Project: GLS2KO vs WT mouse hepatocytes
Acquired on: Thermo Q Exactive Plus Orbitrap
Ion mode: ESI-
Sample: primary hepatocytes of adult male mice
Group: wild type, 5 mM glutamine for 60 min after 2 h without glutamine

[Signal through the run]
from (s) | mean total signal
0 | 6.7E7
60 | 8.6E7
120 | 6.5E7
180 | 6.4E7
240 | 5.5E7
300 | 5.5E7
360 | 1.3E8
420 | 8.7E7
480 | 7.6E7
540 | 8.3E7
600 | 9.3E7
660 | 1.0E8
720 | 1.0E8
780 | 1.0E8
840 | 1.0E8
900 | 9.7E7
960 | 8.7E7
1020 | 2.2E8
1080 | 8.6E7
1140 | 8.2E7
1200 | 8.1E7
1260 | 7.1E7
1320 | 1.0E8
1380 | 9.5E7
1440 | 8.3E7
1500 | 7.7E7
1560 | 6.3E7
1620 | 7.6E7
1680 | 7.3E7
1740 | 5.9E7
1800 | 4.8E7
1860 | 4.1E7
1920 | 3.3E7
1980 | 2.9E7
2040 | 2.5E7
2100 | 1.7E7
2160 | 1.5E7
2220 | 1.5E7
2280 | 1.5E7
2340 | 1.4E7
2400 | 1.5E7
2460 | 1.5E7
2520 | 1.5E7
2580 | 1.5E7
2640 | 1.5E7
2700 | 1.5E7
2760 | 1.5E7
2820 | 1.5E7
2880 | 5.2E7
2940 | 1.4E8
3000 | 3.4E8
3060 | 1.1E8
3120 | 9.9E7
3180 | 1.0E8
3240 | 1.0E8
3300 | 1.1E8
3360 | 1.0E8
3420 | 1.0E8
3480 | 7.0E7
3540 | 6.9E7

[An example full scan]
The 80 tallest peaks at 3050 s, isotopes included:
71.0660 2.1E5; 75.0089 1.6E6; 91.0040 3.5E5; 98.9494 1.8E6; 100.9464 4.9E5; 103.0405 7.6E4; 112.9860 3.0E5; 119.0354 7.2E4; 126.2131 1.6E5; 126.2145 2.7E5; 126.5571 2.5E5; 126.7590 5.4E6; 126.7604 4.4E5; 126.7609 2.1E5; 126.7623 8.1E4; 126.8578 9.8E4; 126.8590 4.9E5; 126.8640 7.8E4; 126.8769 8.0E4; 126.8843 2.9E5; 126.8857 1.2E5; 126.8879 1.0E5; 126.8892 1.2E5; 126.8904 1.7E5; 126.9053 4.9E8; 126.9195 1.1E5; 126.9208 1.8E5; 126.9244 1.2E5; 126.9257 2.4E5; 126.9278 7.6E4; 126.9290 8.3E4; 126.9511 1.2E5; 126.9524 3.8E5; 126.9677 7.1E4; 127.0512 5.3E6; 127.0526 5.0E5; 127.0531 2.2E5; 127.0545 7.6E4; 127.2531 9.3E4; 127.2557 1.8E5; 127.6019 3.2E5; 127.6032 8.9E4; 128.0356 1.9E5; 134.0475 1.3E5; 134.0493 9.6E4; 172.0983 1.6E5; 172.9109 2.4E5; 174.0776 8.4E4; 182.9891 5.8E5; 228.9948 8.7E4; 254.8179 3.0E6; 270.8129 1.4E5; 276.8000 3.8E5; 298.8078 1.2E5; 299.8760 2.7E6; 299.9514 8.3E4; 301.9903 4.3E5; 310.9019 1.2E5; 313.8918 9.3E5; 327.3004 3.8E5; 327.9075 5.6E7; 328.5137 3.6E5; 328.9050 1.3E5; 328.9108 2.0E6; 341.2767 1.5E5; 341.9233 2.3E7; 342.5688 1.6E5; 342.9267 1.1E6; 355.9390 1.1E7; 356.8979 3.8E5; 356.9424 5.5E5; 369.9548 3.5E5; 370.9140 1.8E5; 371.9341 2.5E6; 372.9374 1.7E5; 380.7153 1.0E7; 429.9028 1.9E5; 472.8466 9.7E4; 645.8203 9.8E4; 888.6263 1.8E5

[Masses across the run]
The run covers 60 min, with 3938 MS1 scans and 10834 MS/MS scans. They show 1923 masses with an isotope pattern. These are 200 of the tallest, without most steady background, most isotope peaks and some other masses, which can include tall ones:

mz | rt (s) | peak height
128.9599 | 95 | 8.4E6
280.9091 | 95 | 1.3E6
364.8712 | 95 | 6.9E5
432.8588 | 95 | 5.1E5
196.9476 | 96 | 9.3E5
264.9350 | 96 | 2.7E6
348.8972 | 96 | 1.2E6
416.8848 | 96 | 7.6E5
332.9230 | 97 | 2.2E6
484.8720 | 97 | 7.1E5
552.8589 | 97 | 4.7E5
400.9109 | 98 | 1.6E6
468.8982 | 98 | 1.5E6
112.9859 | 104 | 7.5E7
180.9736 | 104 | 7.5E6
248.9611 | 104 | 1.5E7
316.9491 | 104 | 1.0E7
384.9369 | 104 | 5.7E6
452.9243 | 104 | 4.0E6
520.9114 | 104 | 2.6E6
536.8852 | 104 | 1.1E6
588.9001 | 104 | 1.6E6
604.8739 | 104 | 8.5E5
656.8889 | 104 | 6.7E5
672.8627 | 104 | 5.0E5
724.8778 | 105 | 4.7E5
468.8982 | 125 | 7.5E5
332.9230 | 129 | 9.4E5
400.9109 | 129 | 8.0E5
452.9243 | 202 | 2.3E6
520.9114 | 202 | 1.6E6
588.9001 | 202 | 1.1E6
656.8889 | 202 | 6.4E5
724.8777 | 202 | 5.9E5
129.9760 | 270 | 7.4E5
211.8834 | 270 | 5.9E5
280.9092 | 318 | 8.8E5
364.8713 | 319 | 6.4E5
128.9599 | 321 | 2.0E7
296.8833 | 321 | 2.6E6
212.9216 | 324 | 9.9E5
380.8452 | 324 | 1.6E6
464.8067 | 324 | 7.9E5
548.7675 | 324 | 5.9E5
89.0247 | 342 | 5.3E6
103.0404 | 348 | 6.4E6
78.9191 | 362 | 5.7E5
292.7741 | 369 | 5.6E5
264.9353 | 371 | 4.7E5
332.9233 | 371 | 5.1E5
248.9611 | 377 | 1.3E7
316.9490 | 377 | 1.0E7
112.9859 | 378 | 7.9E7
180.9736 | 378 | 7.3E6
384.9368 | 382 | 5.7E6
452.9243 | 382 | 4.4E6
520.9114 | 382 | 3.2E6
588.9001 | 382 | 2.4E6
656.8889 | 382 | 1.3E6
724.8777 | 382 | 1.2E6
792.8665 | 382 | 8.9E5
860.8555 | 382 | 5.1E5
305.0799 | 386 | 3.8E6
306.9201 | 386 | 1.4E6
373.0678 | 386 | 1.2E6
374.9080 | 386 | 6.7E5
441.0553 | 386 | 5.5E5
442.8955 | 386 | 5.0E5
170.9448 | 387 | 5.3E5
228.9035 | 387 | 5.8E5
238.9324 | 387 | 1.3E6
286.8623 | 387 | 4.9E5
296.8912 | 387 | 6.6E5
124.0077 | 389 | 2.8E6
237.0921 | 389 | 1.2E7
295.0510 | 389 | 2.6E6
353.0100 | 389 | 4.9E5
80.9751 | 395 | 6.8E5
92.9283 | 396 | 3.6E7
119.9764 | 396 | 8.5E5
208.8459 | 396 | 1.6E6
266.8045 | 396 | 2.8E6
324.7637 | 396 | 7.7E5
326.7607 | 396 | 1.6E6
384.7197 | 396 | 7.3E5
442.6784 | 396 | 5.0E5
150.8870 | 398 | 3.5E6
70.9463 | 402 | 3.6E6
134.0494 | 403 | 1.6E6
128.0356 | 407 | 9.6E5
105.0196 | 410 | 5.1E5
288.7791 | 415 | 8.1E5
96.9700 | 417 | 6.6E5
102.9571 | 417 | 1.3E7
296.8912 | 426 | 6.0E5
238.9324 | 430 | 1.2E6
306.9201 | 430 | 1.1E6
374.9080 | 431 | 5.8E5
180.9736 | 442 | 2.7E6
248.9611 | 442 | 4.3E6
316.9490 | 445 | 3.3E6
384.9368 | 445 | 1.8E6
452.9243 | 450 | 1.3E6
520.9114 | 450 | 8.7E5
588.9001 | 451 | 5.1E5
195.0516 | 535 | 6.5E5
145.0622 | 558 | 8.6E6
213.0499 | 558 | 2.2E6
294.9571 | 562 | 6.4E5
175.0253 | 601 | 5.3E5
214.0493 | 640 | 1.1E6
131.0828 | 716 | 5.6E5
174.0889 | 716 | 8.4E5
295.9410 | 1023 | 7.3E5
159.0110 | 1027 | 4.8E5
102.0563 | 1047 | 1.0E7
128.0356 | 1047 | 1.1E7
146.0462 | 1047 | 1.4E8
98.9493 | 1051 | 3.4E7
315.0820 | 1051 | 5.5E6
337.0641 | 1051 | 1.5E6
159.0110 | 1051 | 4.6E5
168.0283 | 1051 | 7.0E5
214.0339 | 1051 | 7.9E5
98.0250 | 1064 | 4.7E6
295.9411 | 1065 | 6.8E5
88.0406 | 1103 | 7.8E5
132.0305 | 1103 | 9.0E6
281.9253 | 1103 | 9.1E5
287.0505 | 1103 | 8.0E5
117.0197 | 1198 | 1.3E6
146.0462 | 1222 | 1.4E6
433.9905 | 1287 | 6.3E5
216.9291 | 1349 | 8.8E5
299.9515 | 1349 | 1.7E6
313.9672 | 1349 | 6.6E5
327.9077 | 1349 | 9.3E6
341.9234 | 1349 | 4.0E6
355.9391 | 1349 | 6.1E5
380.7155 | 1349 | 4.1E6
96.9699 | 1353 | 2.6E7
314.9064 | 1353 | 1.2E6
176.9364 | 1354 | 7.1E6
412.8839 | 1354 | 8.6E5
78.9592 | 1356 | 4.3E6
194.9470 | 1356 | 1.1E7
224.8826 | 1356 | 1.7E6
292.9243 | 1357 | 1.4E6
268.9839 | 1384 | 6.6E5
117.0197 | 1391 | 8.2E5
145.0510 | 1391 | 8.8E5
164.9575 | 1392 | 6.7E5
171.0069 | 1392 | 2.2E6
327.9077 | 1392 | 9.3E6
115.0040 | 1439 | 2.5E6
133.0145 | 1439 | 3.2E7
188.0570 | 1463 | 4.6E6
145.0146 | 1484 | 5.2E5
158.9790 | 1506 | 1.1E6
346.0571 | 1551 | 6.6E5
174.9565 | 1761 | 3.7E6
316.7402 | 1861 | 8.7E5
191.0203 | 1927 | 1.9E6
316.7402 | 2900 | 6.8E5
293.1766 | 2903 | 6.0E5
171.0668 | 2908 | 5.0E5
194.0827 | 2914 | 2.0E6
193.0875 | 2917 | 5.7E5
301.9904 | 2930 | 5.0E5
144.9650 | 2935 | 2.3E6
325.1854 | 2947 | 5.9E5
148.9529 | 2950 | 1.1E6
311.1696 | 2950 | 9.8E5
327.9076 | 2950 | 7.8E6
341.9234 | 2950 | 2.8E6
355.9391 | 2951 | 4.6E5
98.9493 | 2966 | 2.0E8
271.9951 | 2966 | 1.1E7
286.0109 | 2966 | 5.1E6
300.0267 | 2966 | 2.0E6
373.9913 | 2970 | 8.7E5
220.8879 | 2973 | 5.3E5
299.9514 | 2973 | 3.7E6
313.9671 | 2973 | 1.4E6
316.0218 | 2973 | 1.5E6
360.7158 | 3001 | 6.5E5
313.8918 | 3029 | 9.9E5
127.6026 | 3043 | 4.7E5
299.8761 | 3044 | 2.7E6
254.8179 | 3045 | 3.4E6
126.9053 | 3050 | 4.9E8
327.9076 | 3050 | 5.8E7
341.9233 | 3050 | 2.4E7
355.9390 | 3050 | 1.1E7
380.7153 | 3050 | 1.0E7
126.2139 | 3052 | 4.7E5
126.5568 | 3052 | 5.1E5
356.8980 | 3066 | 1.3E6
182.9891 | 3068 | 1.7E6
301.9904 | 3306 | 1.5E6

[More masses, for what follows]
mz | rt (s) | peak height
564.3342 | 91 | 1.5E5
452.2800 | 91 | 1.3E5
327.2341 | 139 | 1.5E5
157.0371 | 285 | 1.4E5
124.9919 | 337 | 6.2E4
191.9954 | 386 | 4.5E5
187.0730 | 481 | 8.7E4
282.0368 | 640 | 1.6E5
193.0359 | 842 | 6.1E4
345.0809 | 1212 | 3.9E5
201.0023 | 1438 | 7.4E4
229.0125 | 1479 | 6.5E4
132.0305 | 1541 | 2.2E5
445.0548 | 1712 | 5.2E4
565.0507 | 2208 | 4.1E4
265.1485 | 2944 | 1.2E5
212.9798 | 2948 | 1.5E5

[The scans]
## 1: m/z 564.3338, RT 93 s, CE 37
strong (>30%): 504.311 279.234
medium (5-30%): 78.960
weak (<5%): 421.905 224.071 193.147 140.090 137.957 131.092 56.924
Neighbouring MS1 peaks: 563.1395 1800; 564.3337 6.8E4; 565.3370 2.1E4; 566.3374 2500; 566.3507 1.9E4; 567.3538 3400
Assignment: [M+HCOO]- of LPC 18:2, C26H50NO7P (rule-based lipid annotation).
Peak assignments:
m/z 504.311 C25H47NO7P-
m/z 279.234 C18H31O2-
m/z 224.071 C7H15NO5P-
m/z 78.960 O3P-

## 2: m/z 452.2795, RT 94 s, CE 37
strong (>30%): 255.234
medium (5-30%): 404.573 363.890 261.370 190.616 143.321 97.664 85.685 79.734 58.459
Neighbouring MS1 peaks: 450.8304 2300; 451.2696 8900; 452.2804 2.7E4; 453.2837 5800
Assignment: Tentatively the lipid LPE 16:0 (C21H44NO7P, [M-H]-). This scan alone may not settle the call.
Peak assignments:
m/z 255.234 C16H31O2-

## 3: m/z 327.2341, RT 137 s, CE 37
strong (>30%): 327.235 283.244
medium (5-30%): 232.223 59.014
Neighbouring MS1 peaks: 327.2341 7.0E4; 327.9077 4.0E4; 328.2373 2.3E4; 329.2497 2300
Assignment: Tentatively the lipid FA 22:6 (C22H32O2, [M-H]-).
Peak assignments:
m/z 327.235 precursor
m/z 283.244 C21H31-
m/z 59.014 C2H3O2-

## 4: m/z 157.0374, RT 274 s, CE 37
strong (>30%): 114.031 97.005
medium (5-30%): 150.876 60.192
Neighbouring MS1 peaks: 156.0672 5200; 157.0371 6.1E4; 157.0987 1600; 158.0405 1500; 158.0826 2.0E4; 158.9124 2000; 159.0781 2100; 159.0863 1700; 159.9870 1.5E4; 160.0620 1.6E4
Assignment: Best structure, with high confidence: Allantoin, NC(=O)NC1N=C(O)N=C1O (C4H6N4O3, [M-H]-). Likely class: Azoles.
Structure candidates for C4H6N4O3 [M-H]-, most likely first:
Allantoin, NC(=O)NC1N=C(O)N=C1O: 0.95
not listed: 0.05
Peak assignments:
m/z 114.031 C3H4N3O2-
m/z 97.005 C3HN2O2-

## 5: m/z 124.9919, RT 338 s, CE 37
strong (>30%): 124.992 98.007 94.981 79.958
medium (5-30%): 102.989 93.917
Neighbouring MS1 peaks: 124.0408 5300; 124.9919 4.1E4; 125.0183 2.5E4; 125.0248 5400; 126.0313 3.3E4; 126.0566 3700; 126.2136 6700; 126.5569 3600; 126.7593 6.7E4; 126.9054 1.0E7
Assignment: [M-H]- of C2H6O4S, probably Isethionic acid, O=S(=O)(O)CCO.
Structure candidates for C2H6O4S [M-H]-, most likely first:
Isethionic acid, O=S(=O)(O)CCO: 0.88
not listed: 0.12
Peak assignments:
m/z 124.992 precursor
m/z 94.981 CH3O3S-

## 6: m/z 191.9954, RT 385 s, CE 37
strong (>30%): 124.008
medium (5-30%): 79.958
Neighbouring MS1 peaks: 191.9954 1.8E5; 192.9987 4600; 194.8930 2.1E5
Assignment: [M-H+HCOONa]- of C2H7NO3S, probably Taurine, NCCS(=O)(=O)O. Likely class: Organic sulfonic acids and derivatives. This ion alone may not settle the call.
Peak assignments:
m/z 124.008 C2H6NO3S- taurine

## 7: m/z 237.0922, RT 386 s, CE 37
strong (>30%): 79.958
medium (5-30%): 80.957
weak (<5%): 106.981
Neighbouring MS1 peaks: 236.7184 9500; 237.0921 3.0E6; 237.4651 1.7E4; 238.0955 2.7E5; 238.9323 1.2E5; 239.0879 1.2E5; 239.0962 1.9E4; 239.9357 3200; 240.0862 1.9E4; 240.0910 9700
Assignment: Best structure, with high confidence: 4-(2-Hydroxyethyl)-1-piperazineethanesulfonic acid, O=S(=O)(O)CCN1CCN(CCO)CC1 (C8H18N2O4S, [M-H]-). Likely class: Diazinanes.
Structure candidates for C8H18N2O4S [M-H]-, most likely first:
4-(2-Hydroxyethyl)-1-piperazineethanesulfonic acid, O=S(=O)(O)CCN1CCN(CCO)CC1: 0.94
not listed: 0.06
Peak assignments:
m/z 106.981 C2H3O3S-

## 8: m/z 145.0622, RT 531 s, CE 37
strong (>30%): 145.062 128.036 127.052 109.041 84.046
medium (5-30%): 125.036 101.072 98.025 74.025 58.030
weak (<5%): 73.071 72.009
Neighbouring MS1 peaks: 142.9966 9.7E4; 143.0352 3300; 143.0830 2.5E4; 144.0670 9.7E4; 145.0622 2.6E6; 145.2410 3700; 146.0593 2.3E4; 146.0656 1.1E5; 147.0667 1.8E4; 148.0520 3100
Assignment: Glutamine, C5H10N2O3, [M-H]-, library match (level 2). SMILES NC(CCC(=N)O)C(=O)O. Compound class: Carboxylic acids and derivatives.
Peak assignments:
m/z 145.062 precursor
m/z 128.036 C5H6NO3-
m/z 127.052 C5H7N2O2-
m/z 109.041 C5H5N2O-
m/z 101.072 C4H9N2O-
m/z 98.025 C4H4NO2-
m/z 84.046 C4H6NO-
m/z 74.025 C2H4NO2- glycinate
m/z 72.009 C2H2NO2-
m/z 58.030 C2H4NO-

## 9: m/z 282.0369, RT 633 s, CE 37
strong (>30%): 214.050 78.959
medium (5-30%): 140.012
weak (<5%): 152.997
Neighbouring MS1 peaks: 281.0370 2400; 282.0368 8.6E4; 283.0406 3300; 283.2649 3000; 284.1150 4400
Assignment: [M-H+HCOONa]- of C5H14NO6P, probably glycerol-3-phosphoethanolamine, NCCOP(=O)(O)OCC(O)CO. Likely class: Glycerophospholipids. This ion alone may not settle the call.
Peak assignments:
m/z 214.050 C5H13NO6P-
m/z 140.012 C2H7NO4P- phosphoethanolamine
m/z 78.959 O3P- metaphosphate

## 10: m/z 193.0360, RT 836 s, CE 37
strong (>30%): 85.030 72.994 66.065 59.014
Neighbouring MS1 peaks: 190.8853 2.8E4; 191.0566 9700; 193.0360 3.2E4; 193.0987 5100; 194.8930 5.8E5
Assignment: Tentatively 5-Keto-D-gluconate, O=C(O)C(O)C(O)C(O)C(=O)CO or a related isomer (C6H10O7, [M-H]-).
Structure candidates for C6H10O7 [M-H]-, most likely first:
5-Keto-D-gluconate, O=C(O)C(O)C(O)C(O)C(=O)CO: 0.43
sorbosonic acid, O=C(O)C(=O)C(O)C(O)C(O)CO: 0.14
Glucuronic acid, O=C(O)C1OC(O)C(O)C(O)C1O: 0.13
not listed: 0.30
Peak assignments:
m/z 85.030 C4H5O2-
m/z 72.994 C2HO3-
m/z 59.014 C2H3O2-

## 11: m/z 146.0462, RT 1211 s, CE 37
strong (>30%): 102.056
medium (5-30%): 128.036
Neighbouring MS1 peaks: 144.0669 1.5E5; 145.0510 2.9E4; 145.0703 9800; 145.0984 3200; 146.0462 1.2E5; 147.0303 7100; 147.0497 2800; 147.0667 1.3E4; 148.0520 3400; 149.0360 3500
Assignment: [M-H]- of C5H9NO4; probably glutamic acid, NC(CCC(=O)O)C(=O)O or a near isomer. Likely class: Carboxylic acids and derivatives.
Structure candidates for C5H9NO4 [M-H]-, most likely first:
glutamic acid, NC(CCC(=O)O)C(=O)O: 0.48
not listed: 0.52
Peak assignments:
m/z 128.036 C5H6NO3-
m/z 102.056 C4H8NO2-

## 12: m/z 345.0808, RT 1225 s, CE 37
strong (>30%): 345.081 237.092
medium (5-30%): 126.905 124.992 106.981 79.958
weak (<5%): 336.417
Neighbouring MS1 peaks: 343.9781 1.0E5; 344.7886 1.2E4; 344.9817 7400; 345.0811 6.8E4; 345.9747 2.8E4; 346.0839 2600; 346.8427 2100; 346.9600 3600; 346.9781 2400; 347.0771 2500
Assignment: Tentatively O=S(=O)(O)CCOS(=O)(=O)CCN1CCN(CCO)CC1 or a related isomer (C10H22N2O7S2, [M-H]-).
Structure candidates for C10H22N2O7S2 [M-H]-, most likely first:
O=S(=O)(O)CCOS(=O)(=O)CCN1CCN(CCO)CC1: 0.40
not listed: 0.60
Peak assignments:
m/z 345.081 precursor
m/z 237.092 C8H17N2O4S-
m/z 124.992 C2H5O4S-
m/z 106.981 C2H3O3S-

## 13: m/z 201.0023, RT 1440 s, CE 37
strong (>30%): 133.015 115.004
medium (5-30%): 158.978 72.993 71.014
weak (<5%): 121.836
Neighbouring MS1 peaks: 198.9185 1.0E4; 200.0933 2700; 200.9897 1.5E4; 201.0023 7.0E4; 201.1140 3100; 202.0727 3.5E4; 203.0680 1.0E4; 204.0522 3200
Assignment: [M-H+HCOONa]- of C4H6O5, probably Malic acid, O=C(O)CC(O)C(=O)O. This ion alone may not settle the call.
Peak assignments:
m/z 133.015 C4H5O5-
m/z 115.004 C4H3O4-
m/z 72.993 C2HO3-
m/z 71.014 C3H3O2-

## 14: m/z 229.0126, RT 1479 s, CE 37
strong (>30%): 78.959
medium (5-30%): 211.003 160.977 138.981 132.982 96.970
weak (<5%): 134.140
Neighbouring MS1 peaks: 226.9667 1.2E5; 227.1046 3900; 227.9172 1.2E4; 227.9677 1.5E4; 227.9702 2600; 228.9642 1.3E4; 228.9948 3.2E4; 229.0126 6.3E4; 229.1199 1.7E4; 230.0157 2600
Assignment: Tentatively Ribose-5-phosphate, O=CC(O)C(O)C(O)COP(=O)(O)O (C5H11O8P, [M-H]-).
Structure candidates for C5H11O8P [M-H]-, most likely first:
Ribose-5-phosphate, O=CC(O)C(O)C(O)COP(=O)(O)O: 0.53
Ribose 5-phosphate, O=P(O)(O)OCC1OC(O)C(O)C1O: 0.08
ribose 1-phosphate, O=P(O)(O)OC1OC(CO)C(O)C1O: 0.06
not listed: 0.33
Peak assignments:
m/z 211.003 C5H8O7P-
m/z 138.981 C2H4O5P-
m/z 96.970 H2O4P-
m/z 78.959 O3P-

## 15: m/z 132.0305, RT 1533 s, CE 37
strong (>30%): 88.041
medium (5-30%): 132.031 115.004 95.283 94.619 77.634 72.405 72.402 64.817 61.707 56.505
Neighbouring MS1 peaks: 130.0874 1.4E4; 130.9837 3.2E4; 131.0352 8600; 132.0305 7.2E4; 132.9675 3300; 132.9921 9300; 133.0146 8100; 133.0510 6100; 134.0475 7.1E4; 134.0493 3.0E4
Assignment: [M-H]- of C4H7NO4, probably Aspartic acid, NC(CC(=O)O)C(=O)O.

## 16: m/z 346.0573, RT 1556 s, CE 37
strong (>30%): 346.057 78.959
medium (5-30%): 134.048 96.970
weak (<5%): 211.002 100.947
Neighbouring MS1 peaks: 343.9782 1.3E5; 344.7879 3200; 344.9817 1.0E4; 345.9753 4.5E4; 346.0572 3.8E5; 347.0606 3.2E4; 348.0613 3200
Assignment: [M-H]-, C10H14N5O7P, Nc1ncnc2c1ncn2C1OC(COP(=O)(O)O)C(O)C1O, adenosine 5'-monophosphate [level 2] Alternative with the same formula: 3'-AMP (Nc1ncnc2c1ncn2C1OC(CO)C(OP(=O)(O)O)C1O). Class: Nucleosides, nucleotides, and analogues / Purine nucleotides.
Peak assignments:
m/z 346.057 precursor
m/z 211.002 C5H8O7P-
m/z 134.048 C5H4N5-
m/z 96.970 H2O4P-
m/z 78.959 O3P-

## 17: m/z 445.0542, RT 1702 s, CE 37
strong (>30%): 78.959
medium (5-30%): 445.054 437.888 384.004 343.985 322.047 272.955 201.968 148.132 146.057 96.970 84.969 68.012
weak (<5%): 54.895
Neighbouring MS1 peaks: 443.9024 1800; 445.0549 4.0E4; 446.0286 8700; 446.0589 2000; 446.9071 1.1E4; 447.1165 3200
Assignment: Tentative: Cdp-ethanolamine (C11H20N4O11P2, [M-H]-), NCCOP(=O)(O)OP(=O)(O)OCC1OC(n2ccc(N)nc2=O)C(O)C1O, or a close isomer. (Nucleosides, nucleotides, and analogues > Pyrimidine nucleotides).
Peak assignments:
m/z 445.054 precursor
m/z 201.968 C2H6NO6P2-
m/z 96.970 H2O4P-
m/z 78.959 O3P-

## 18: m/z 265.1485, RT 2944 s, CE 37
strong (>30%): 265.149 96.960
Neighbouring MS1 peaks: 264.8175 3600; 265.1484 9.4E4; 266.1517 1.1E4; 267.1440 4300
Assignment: [M-H]- of C12H26O4S; probably Dodecyl sulfate, CCCCCCCCCCCCOS(=O)(=O)O or a near isomer. Likely class: Organic sulfuric acids and derivatives. This scan alone may not settle the call.
Peak assignments:
m/z 265.149 precursor
m/z 96.960 HO4S-

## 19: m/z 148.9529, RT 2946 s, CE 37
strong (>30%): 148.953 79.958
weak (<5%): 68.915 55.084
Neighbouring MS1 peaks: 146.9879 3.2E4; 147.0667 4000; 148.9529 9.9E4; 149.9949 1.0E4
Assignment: [M-H]- of CHF3O3S, probably Trifluoromethanesulfonic acid, O=S(=O)(O)C(F)(F)F.
Structure candidates for CHF3O3S [M-H]-, most likely first:
Trifluoromethanesulfonic acid, O=S(=O)(O)C(F)(F)F: 0.81
not listed: 0.19

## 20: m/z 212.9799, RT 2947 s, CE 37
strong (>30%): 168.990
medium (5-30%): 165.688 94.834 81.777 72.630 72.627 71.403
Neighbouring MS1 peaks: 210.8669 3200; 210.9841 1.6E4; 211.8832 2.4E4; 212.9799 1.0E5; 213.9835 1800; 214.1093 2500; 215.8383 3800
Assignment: [M-H]- of C4HF7O2, probably PFBA, O=C(O)C(F)(F)C(F)(F)C(F)(F)F. Likely class: Alkyl halides. This scan alone may not settle the call.
Structure candidates for C4HF7O2 [M-H]-, most likely first:
PFBA, O=C(O)C(F)(F)C(F)(F)C(F)(F)F: 0.84
2,3,3,3-tetrafluoro-2-(trifluoromethyl)propanoic acid, O=C(O)C(F)(C(F)(F)F)C(F)(F)F: 0.04
not listed: 0.12
Peak assignments:
m/z 168.990 C3F7-

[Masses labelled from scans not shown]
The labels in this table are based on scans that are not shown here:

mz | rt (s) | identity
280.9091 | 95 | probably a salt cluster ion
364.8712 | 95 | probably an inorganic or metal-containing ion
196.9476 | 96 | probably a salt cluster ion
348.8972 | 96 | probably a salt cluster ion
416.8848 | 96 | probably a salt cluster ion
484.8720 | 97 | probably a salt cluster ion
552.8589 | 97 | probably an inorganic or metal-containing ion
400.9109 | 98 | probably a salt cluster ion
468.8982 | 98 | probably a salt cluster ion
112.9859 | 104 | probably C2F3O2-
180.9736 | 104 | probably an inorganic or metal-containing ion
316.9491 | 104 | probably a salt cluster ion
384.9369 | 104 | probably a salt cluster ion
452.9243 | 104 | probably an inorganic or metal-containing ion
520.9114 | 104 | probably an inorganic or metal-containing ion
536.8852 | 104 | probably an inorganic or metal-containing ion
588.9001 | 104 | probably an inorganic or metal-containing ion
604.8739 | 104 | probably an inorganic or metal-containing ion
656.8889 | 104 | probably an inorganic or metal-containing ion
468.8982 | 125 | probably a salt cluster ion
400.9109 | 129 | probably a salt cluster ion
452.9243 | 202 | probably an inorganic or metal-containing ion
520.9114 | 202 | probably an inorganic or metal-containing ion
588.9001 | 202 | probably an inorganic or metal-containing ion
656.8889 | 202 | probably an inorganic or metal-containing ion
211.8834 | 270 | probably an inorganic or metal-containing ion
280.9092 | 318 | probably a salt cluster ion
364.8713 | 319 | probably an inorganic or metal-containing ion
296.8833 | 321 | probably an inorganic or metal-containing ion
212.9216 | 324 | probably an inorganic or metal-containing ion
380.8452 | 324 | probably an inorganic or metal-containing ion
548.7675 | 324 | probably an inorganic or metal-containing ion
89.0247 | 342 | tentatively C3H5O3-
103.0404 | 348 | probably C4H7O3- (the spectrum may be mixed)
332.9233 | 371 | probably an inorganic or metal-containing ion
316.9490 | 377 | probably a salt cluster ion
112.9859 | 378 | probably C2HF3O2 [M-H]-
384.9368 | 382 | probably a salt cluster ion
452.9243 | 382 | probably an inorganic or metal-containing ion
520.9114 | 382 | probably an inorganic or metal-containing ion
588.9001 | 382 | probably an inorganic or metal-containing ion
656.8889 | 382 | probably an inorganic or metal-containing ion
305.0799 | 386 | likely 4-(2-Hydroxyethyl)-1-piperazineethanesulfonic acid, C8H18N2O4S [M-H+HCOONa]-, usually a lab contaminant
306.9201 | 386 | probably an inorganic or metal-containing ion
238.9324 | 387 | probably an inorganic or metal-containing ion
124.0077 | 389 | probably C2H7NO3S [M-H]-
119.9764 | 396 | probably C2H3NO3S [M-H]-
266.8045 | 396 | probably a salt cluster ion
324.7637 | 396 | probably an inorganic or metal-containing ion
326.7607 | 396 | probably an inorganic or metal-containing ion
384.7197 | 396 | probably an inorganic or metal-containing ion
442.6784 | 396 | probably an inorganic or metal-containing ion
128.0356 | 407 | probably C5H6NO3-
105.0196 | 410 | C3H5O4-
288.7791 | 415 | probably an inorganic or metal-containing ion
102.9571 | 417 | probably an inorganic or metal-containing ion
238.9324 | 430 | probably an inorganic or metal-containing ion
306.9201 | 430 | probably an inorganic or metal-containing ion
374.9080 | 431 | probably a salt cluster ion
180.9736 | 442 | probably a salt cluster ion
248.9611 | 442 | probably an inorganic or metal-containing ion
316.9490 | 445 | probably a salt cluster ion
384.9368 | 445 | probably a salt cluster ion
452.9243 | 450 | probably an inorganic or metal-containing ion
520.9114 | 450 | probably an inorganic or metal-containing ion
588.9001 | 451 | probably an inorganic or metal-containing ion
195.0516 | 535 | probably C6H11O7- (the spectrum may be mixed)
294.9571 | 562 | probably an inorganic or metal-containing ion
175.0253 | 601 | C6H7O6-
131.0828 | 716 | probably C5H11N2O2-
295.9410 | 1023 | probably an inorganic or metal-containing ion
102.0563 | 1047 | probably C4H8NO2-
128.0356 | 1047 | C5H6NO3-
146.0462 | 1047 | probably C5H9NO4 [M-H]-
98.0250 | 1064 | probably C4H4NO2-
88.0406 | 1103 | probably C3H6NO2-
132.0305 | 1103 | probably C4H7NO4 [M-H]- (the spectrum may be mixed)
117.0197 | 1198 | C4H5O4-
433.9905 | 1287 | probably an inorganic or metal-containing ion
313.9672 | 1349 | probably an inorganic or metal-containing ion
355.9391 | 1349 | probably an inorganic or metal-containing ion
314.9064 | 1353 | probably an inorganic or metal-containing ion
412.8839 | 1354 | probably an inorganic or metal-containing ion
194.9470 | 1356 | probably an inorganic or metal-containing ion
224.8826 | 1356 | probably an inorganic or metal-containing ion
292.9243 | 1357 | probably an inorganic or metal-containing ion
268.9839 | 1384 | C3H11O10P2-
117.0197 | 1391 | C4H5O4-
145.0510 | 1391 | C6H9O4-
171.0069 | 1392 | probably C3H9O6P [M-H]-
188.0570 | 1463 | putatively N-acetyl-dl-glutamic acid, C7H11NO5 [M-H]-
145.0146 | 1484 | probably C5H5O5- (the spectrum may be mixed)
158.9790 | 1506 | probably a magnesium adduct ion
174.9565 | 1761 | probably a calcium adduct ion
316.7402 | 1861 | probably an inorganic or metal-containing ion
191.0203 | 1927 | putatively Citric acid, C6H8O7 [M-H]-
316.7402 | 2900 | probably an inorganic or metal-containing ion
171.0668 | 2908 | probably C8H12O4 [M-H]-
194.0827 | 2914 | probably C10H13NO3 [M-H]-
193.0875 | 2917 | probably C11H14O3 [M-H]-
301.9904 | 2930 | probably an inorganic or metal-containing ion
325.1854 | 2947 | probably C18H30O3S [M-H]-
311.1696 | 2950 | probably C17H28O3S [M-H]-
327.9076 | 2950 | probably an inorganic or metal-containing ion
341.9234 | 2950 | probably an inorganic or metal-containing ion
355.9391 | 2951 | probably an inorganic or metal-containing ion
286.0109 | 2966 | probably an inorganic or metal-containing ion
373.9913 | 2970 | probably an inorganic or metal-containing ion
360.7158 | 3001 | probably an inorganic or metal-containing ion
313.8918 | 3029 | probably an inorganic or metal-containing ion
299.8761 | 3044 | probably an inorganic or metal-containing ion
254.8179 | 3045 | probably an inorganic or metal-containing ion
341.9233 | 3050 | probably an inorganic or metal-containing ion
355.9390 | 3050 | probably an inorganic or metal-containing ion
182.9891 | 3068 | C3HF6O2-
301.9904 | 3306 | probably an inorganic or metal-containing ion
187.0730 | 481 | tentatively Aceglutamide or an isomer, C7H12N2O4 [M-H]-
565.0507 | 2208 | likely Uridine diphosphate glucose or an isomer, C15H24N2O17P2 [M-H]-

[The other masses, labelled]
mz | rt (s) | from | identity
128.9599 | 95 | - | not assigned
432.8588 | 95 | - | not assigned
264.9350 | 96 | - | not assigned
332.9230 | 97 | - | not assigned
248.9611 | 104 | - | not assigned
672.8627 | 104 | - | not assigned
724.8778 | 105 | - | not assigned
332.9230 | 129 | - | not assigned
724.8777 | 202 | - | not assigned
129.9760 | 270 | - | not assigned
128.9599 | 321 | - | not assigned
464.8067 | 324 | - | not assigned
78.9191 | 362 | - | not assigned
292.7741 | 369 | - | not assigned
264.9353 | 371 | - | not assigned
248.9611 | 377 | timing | probably [2M+Na-2H]- of the molecule that gives 112.9859 (C2HF3O2)
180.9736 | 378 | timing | probably [M-H+HCOONa]- of the molecule that gives 112.9859 (C2HF3O2)
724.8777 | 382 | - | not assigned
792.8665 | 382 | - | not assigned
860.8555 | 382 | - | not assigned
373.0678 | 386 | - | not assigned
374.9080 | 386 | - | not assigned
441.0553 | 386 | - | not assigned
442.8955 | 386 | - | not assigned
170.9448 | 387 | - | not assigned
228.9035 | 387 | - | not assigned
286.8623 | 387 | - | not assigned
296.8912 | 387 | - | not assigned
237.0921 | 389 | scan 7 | 4-(2-Hydroxyethyl)-1-piperazineethanesulfonic acid, C8H18N2O4S [M-H]-, usually a lab contaminant
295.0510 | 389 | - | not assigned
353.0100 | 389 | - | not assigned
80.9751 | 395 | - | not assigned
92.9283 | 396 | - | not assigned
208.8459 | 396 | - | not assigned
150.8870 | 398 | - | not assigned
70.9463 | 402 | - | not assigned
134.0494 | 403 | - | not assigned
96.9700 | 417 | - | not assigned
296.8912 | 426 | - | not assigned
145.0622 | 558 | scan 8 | putatively Glutamine, C5H10N2O3 [M-H]-
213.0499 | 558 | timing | probably [M-H+HCOONa]- of the molecule that gives 145.0622 (putatively Glutamine)
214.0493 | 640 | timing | probably [M-H]- of the molecule that gives 282.0368 (likely glycerol-3-phosphoethanolamine)
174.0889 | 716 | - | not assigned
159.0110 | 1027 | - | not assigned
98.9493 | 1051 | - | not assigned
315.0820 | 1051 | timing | probably [2M+Na-2H]- of the molecule that gives 146.0462 (C5H9NO4)
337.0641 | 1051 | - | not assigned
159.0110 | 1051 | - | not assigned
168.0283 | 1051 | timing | probably [M+Na-2H]- of the molecule that gives 146.0462 (C5H9NO4)
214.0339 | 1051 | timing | probably [M-H+HCOONa]- of the molecule that gives 146.0462 (C5H9NO4)
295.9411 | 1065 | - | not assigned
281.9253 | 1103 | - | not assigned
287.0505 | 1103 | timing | probably [2M+Na-2H]- of the molecule that gives 132.0305 (C4H7NO4)
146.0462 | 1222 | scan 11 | likely glutamic acid or an isomer, C5H9NO4 [M-H]-
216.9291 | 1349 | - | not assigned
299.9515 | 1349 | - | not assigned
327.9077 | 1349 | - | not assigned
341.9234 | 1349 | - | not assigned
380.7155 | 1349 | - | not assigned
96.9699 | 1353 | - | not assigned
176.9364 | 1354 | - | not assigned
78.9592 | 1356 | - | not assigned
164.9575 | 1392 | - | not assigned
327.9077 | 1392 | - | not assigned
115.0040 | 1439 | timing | probably [M-H-H2O]- of the molecule that gives 201.0023 (likely Malic acid)
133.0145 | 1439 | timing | probably [M-H]- of the molecule that gives 201.0023 (likely Malic acid)
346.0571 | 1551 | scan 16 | putatively adenosine 5'-monophosphate or an isomer, C10H14N5O7P [M-H]-
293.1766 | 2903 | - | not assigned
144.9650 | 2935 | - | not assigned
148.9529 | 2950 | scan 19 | likely Trifluoromethanesulfonic acid, CHF3O3S [M-H]-, usually a lab contaminant
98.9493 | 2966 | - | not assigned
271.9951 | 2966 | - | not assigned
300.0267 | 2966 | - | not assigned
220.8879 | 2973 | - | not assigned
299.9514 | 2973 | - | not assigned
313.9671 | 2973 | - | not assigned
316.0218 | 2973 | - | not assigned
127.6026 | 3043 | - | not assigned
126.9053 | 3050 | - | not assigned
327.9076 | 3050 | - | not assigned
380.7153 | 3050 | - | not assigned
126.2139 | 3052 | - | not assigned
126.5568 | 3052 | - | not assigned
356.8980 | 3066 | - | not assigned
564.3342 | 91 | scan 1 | LPC 18:2, C26H50NO7P [M+HCOO]-
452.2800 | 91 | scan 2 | tentatively LPE 16:0, C21H44NO7P [M-H]-
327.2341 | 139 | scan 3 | tentatively FA 22:6, C22H32O2 [M-H]-
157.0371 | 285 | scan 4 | Allantoin, C4H6N4O3 [M-H]-
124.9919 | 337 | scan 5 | likely Isethionic acid, C2H6O4S [M-H]-
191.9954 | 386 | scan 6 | likely Taurine, C2H7NO3S [M-H+HCOONa]-
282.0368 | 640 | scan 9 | likely glycerol-3-phosphoethanolamine, C5H14NO6P [M-H+HCOONa]-
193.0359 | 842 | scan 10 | tentatively 5-Keto-D-gluconate or an isomer, C6H10O7 [M-H]-
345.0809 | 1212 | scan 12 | tentatively O=S(=O)(O)CCOS(=O)(=O)CCN1CCN(CCO)CC1 or an isomer, C10H22N2O7S2 [M-H]-, usually a lab contaminant
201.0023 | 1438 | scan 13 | likely Malic acid, C4H6O5 [M-H+HCOONa]-
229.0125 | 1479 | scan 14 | tentatively Ribose-5-phosphate, C5H11O8P [M-H]-
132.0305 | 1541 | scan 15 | likely Aspartic acid, C4H7NO4 [M-H]-
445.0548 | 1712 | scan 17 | tentatively Cdp-ethanolamine or an isomer, C11H20N4O11P2 [M-H]-
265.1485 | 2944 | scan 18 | likely Dodecyl sulfate or an isomer, C12H26O4S [M-H]-, usually a lab contaminant
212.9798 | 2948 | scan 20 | likely PFBA, C4HF7O2 [M-H]-, usually a lab contaminant

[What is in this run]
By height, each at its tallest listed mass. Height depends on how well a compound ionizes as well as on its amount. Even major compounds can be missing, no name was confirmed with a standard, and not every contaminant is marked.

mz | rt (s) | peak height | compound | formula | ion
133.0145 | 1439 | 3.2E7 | likely Malic acid | C4H6O5 | probably [M-H]-
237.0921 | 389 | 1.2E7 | 4-(2-Hydroxyethyl)-1-piperazineethanesulfonic acid, usually a lab contaminant | C8H18N2O4S | [M-H]-
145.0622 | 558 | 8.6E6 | putatively Glutamine | C5H10N2O3 | [M-H]-
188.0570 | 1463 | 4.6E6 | putatively N-acetyl-dl-glutamic acid | C7H11NO5 | [M-H]-
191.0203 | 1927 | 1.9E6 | putatively Citric acid | C6H8O7 | [M-H]-
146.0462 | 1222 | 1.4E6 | likely glutamic acid or an isomer | C5H9NO4 | [M-H]-
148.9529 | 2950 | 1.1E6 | likely Trifluoromethanesulfonic acid, usually a lab contaminant | CHF3O3S | [M-H]-
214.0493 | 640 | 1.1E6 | likely glycerol-3-phosphoethanolamine | C5H14NO6P | probably [M-H]-
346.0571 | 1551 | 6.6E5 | putatively adenosine 5'-monophosphate or an isomer | C10H14N5O7P | [M-H]-
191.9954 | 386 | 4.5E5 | likely Taurine | C2H7NO3S | [M-H+HCOONa]-
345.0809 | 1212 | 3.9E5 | tentatively O=S(=O)(O)CCOS(=O)(=O)CCN1CCN(CCO)CC1 or an isomer, usually a lab contaminant | C10H22N2O7S2 | [M-H]-
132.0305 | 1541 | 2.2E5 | likely Aspartic acid | C4H7NO4 | [M-H]-
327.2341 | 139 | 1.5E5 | tentatively FA 22:6 | C22H32O2 | [M-H]-
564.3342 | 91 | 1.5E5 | LPC 18:2 | C26H50NO7P | [M+HCOO]-
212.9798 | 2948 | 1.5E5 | likely PFBA, usually a lab contaminant | C4HF7O2 | [M-H]-
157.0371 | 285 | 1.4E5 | Allantoin | C4H6N4O3 | [M-H]-
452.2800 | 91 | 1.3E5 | tentatively LPE 16:0 | C21H44NO7P | [M-H]-
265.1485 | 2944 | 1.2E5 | likely Dodecyl sulfate or an isomer, usually a lab contaminant | C12H26O4S | [M-H]-
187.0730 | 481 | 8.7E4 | tentatively Aceglutamide or an isomer | C7H12N2O4 | [M-H]-
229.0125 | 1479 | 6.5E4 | tentatively Ribose-5-phosphate | C5H11O8P | [M-H]-
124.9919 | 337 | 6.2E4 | likely Isethionic acid | C2H6O4S | [M-H]-
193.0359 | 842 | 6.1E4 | tentatively 5-Keto-D-gluconate or an isomer | C6H10O7 | [M-H]-
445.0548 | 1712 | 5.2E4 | tentatively Cdp-ethanolamine or an isomer | C11H20N4O11P2 | [M-H]-
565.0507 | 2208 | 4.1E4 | likely Uridine diphosphate glucose or an isomer | C15H24N2O17P2 | [M-H]-